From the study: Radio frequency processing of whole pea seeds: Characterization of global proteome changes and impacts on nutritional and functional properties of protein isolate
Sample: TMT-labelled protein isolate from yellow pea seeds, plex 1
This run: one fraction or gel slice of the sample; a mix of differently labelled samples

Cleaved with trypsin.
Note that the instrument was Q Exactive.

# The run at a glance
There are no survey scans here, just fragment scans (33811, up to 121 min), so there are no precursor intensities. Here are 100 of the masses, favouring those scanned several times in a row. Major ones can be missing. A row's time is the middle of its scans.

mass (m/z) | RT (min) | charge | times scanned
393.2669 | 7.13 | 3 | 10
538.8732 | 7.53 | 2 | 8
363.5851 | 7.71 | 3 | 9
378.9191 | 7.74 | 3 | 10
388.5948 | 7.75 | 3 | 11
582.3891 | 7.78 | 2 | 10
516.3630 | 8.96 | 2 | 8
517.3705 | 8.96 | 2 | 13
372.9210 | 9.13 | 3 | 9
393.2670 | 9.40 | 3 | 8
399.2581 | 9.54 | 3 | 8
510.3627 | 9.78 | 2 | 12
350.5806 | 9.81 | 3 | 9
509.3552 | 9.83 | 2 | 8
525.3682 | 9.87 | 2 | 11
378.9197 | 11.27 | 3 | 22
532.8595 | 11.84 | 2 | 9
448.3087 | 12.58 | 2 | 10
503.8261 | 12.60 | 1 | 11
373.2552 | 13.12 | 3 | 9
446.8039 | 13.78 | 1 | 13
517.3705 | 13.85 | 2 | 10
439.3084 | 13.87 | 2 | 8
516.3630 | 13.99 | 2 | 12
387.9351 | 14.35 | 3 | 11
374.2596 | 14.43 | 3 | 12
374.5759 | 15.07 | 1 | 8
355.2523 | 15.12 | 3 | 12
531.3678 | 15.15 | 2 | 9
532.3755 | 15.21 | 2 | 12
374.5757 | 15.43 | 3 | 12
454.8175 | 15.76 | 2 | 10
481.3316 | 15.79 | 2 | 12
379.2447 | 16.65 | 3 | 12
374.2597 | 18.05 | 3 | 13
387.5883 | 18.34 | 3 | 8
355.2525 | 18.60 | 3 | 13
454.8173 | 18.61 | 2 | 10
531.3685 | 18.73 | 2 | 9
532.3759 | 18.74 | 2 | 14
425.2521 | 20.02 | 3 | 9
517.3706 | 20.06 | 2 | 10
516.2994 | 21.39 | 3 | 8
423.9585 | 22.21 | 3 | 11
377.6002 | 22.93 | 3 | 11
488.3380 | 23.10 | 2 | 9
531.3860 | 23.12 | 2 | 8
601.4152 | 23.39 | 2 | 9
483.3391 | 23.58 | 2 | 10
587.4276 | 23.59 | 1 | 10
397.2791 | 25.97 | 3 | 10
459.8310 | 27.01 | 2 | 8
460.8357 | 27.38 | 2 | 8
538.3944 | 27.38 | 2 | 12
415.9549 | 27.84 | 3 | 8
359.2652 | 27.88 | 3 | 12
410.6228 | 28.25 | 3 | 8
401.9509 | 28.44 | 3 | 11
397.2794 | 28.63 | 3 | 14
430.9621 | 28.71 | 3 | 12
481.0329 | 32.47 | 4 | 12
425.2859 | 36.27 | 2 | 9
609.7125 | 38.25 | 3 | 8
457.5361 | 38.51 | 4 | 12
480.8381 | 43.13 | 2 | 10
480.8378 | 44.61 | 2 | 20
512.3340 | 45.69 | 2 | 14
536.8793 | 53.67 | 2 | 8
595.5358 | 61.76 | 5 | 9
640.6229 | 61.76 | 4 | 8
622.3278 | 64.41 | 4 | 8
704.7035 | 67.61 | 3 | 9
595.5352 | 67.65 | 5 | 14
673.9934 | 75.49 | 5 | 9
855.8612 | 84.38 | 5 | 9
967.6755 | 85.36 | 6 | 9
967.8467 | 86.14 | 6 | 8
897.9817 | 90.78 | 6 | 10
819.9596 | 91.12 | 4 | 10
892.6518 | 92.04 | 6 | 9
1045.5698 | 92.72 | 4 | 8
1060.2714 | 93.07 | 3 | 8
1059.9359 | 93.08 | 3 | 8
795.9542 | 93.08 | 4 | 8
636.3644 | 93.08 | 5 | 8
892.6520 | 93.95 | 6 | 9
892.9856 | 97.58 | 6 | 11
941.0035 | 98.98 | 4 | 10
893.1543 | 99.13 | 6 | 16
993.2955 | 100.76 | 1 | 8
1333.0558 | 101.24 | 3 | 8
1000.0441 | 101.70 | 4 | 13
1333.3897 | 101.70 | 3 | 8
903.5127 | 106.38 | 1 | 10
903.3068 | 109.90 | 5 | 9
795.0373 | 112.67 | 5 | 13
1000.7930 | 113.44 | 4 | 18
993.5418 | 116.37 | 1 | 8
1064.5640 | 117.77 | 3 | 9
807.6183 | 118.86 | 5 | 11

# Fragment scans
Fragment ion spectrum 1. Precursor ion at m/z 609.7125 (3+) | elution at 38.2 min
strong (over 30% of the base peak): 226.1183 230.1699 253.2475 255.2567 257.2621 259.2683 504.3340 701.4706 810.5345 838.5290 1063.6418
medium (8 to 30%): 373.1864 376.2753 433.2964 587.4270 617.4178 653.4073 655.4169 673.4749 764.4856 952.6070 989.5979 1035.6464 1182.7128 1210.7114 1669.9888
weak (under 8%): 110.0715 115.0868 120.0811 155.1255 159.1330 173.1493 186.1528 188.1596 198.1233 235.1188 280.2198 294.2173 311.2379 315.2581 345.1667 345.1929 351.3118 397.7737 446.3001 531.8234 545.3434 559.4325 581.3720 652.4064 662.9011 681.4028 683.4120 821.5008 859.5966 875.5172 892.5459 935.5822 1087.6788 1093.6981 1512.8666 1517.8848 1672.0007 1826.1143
Identified fragments: 376.2753 y1, 433.2964 y2, 504.3340 y3, 617.4178 y4, 764.4856 y5, 892.5459 y6, 989.5979 y7, 587.4270 b1, 294.2173 b1(2+), 701.4706 b2, 838.5290 b3, 935.5822 b4, 1063.6418 b5, 1210.7114 b6, 875.5172 y6-NH3, 821.5008 b3-NH3, 559.4325 a1, 673.4749 a2, 810.5345 a3, 1035.6464 a5, 1182.7128 a6, 198.1233 int PQ-CO, 226.1183 int PQ, 235.1188 int HP, 373.1864 int PQF, 110.0715 Imm-H, 120.0811 Imm-F, 230.1699 whole tag
Top candidate: (tmt)-K(tmt)NHPQFLAGK(tmt) (prob. 0.99)

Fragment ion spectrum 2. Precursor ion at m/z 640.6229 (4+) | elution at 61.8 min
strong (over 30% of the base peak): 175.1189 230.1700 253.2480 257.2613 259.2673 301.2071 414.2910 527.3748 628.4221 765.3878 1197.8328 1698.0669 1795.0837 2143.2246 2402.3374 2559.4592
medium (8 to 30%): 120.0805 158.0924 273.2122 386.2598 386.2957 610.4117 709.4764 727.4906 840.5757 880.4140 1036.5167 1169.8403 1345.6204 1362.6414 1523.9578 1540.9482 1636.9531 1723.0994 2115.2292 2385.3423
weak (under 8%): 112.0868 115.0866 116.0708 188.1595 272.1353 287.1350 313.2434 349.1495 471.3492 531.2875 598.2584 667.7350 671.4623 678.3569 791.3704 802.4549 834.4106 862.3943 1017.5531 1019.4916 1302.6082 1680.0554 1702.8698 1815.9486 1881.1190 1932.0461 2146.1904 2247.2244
Identified fragments: 175.1189 y1, 531.2875 y4, 678.3569 y5, 765.3878 y6, 880.4140 y7, 1036.5167 y8, 1362.6414 y11, 1932.0461 y14, 2146.1904 y16, 301.2071 b1, 414.2910 b2, 527.3748 b3, 628.4221 b4, 727.4906 b5, 840.5757 b6, 1197.8328 b7, 1523.9578 b10, 1680.0554 b11, 1795.0837 b12, 2143.2246 b15, 2385.3423 b17, 158.0924 y1-NH3, 287.1350 y2-NH3, 1019.4916 y8-NH3, 1345.6204 y11-NH3, 1702.8698 y12-NH3, 1815.9486 y13-NH3, 610.4117 b4-H2O, 709.4764 b5-H2O, 273.2122 a1, 386.2957 a2, 1169.8403 a7, 2115.2292 a15, 2559.4592 prec, 272.1353 int DR, 349.1495 int SFN, 471.3492 int LK(tmt), 598.2584 int PNDRD, 671.4623 int TVLK(tmt), 112.0868 Imm-R-NH3, 120.0805 Imm-F, 230.1700 whole tag
Top candidate: (tmt)-AILTVLK(tmt)PNDRDSFNLER (prob. 0.99)

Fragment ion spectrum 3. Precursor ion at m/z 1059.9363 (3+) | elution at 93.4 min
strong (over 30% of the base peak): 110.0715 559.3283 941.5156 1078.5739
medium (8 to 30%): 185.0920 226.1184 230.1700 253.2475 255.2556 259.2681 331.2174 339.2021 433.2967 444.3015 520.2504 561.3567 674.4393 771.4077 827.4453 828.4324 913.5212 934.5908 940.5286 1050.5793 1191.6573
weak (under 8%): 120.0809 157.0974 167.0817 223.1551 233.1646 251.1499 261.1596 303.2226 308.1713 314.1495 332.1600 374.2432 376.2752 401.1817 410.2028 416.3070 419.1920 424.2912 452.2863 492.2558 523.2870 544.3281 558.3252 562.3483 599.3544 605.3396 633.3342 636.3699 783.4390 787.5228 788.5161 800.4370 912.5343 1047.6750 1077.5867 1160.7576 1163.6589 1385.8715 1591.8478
Identified fragments: 376.2752 y1, 433.2967 y2, 561.3567 y3, 674.4393 y4, 787.5228 y5, 934.5908 y6, 1047.6750 y7, 1160.7576 y8, 1385.8715 y10, 331.2174 b1, 444.3015 b2, 559.3283 b3, 827.4453 b6, 940.5286 b7, 1077.5867 b8, 544.3281 y3-NH3, 303.2226 a1, 416.3070 a2, 912.5343 a7, 157.0974 int PS-CO, 167.0817 int PS-H2O, 185.0920 int PS, 223.1551 int LH-CO, 226.1184 int PQ, 233.1646 int IF-CO, 251.1499 int LH, 261.1596 int IF, 308.1713 int GLH, 314.1495 int PSF-H2O, 332.1600 int PSF, 339.2021 int PQL, 374.2432 int LIF, 410.2028 int PSPQ, 419.1920 int PSFS, 452.2863 int PQLI, 523.2870 int PSPQL, 599.3544 int PQLIF, 636.3699 int PSPQLI, 110.0715 Imm-H, 120.0809 Imm-F, 230.1700 whole tag
Top candidate: (tmt)-TIDPNGLHLPSFSPSPQLIFIIQGK(tmt) (prob. 0.99)

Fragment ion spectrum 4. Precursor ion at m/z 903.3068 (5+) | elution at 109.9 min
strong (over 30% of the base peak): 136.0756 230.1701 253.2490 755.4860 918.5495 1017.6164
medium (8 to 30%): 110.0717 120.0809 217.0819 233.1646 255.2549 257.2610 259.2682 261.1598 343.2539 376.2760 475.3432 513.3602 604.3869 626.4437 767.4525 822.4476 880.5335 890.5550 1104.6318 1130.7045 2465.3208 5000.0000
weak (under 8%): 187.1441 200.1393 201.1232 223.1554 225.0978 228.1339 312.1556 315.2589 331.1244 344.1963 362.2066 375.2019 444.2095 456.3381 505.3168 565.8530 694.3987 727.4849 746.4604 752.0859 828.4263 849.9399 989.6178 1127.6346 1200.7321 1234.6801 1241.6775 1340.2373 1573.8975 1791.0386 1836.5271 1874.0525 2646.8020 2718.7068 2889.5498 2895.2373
Identified fragments: 376.2760 y1, 475.3432 y2, 604.3869 y3, 767.4525 y4, 880.5335 y5, 1104.6318 y7, 1241.6775 y8, 2465.3208 y16, 822.4476 y16(3+), 1340.2373 y18(2+), 343.2539 b1, 456.3381 b2, 513.3602 b3, 626.4437 b4, 755.4860 b5, 918.5495 b6, 1017.6164 b7, 1130.7045 b8, 1573.8975 b12, 315.2589 a1, 890.5550 a6, 989.6178 a7, 200.1393 int NL-CO, 201.1232 int IS, 217.0819 int SE, 225.0978 int HS, 228.1339 int NL, 233.1646 int LF-CO, 261.1598 int LF, 331.1244 int SEN, 344.1963 int FLT-H2O, 362.2066 int FLT, 375.2019 int NLF, 444.2095 int ISEN, 828.4263 int PDEEK(tmt), 110.0717 Imm-H, 120.0809 Imm-F, 136.0756 Imm-Y, 230.1701 whole tag
Top candidate: (tmt)-LIGLEYVISENLFLTLPDEEK(tmt)PLWHSHLYEVK(tmt) (prob. 0.99)

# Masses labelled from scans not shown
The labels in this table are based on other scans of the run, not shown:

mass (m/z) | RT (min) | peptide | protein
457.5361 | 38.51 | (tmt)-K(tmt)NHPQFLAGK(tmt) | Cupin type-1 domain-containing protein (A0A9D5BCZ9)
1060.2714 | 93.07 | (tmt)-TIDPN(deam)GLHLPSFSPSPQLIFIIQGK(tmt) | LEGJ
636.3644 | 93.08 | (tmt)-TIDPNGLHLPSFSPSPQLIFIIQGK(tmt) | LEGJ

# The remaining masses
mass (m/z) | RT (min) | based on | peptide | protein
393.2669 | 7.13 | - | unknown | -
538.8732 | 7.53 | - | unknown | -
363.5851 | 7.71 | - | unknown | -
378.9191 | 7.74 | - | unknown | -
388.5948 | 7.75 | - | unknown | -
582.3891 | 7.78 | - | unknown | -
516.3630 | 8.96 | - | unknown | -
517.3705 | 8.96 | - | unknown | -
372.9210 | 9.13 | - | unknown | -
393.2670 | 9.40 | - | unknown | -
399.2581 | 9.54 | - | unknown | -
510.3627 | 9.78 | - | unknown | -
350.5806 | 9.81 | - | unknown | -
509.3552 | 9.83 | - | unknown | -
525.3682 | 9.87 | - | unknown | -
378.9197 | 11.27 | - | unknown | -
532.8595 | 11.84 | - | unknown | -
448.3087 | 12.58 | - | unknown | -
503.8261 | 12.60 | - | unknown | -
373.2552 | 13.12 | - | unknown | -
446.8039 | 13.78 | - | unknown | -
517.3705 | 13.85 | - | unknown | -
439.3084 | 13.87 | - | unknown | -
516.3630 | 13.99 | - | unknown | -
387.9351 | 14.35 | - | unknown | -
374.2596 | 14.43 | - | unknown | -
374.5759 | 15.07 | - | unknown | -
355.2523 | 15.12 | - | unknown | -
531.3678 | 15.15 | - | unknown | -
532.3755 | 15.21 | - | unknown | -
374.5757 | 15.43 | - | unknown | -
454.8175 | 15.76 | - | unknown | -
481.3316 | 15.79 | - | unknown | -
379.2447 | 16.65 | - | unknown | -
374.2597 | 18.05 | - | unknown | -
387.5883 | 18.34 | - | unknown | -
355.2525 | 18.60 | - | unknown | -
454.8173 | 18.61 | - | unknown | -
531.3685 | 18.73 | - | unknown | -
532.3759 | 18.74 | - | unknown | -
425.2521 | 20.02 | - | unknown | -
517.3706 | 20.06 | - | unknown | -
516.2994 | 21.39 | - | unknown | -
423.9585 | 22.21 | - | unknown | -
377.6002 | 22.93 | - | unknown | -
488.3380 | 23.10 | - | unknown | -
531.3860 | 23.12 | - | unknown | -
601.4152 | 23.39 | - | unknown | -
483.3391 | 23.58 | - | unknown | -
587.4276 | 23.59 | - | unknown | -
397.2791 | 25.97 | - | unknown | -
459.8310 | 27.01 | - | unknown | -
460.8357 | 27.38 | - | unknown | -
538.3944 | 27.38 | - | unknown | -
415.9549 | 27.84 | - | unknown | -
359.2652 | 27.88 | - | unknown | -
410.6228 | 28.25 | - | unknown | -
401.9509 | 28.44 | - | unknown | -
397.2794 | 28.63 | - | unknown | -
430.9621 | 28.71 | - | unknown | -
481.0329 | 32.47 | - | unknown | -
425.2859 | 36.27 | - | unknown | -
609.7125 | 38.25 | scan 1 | (tmt)-K(tmt)NHPQFLAGK(tmt) | Cupin type-1 domain-containing protein (A0A9D5BCZ9)
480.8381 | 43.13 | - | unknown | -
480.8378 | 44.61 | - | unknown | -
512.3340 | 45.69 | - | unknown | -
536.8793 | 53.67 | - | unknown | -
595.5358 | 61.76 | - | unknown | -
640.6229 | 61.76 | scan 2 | (tmt)-AILTVLK(tmt)PNDRDSFNLER | Cupin type-1 domain-containing protein (A0A9D5AEW2)
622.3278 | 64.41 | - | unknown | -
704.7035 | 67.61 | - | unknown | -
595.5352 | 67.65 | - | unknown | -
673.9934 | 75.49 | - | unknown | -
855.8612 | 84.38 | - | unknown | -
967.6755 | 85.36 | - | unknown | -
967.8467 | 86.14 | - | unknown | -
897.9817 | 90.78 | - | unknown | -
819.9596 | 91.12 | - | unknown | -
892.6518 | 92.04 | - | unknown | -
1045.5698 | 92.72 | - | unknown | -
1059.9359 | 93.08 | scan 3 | (tmt)-TIDPNGLHLPSFSPSPQLIFIIQGK(tmt) | LEGJ
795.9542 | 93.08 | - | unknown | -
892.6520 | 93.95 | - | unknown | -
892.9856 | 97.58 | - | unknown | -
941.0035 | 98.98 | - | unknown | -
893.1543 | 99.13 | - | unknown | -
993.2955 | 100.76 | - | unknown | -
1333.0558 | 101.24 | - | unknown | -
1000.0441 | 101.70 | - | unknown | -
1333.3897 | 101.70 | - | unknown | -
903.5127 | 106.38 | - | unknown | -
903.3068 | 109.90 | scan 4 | (tmt)-LIGLEYVISENLFLTLPDEEK(tmt)PLWHSHLYEVK(tmt) | Oil body-associated protein 1A (A0A9D4WRN6)
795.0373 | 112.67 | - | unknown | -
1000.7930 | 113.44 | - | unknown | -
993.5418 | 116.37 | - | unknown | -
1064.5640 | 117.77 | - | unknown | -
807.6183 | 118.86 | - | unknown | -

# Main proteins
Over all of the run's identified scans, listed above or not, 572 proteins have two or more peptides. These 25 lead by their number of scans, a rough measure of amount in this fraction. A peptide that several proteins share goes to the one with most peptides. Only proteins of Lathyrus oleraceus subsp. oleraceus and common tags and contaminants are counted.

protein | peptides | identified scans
Convicilin (cvc, Q9M3X6) | 61 | 358
Vicilin (P13918) | 87 | 249
Vicilin 47k (vc-2, D3VNE2) | 63 | 194
Legumin A2 (LEGA2, P15838) | 42 | 158
p54 protein (p54, O49927) | 36 | 123
Cupin type-1 domain-containing protein (KIW84_050650, A0A9D5AEW2) | 35 | 115
Legumin J (LEGJ, P05692) | 35 | 110
Cupin type-1 domain-containing protein (KIW84_061704, A0A9D4W4Y0) | 22 | 80
Cupin type-1 domain-containing protein (KIW84_032049, A0A9D4XTC5) | 33 | 79
Seed linoleate 9S-lipoxygenase-3 (LOX1.3, P09918) | 29 | 69
NADPH-dependent aldehyde reductase 1 (KIW84_040221, A0A9D4X4R2) | 12 | 68
Albumin-2 (P08688) | 22 | 65
Elongation factor 1-alpha (KIW84_012118, A0A9D5BGT4) | 18 | 52
Cupin type-1 domain-containing protein (KIW84_024656, A0A9D5BCZ9) | 18 | 47
Cupin type-1 domain-containing protein (KIW84_063801, A0A9D4W9W0) | 11 | 44
Seed linoleate 9S-lipoxygenase-2 (LOX1.2, P14856) | 21 | 43
Oil body-associated protein 2A (KIW84_015179, A0A9D5BQ22) | 8 | 36
Alcohol dehydrogenase 1 (KIW84_052486, A0A9D5AHH6) | 11 | 34
Cupin type-1 domain-containing protein (KIW84_056028, A0A9D4X1R0) | 13 | 32
Oil body-associated protein 1A (KIW84_052913, A0A9D4WRN6) | 8 | 31
Convicilin (CVCA, P13915) | 15 | 30
Glyceraldehyde-3-phosphate dehydrogenase, cytosolic (GAPC1, P34922) | 15 | 28
NADPH-dependent aldehyde reductase 1 (KIW84_030484, A0A9D4XPH4) | 8 | 28
Heat shock protein hsp70 (hsp70, Q40980) | 10 | 25
Heat shock protein (KIW84_072960, Q8H1A6) | 14 | 23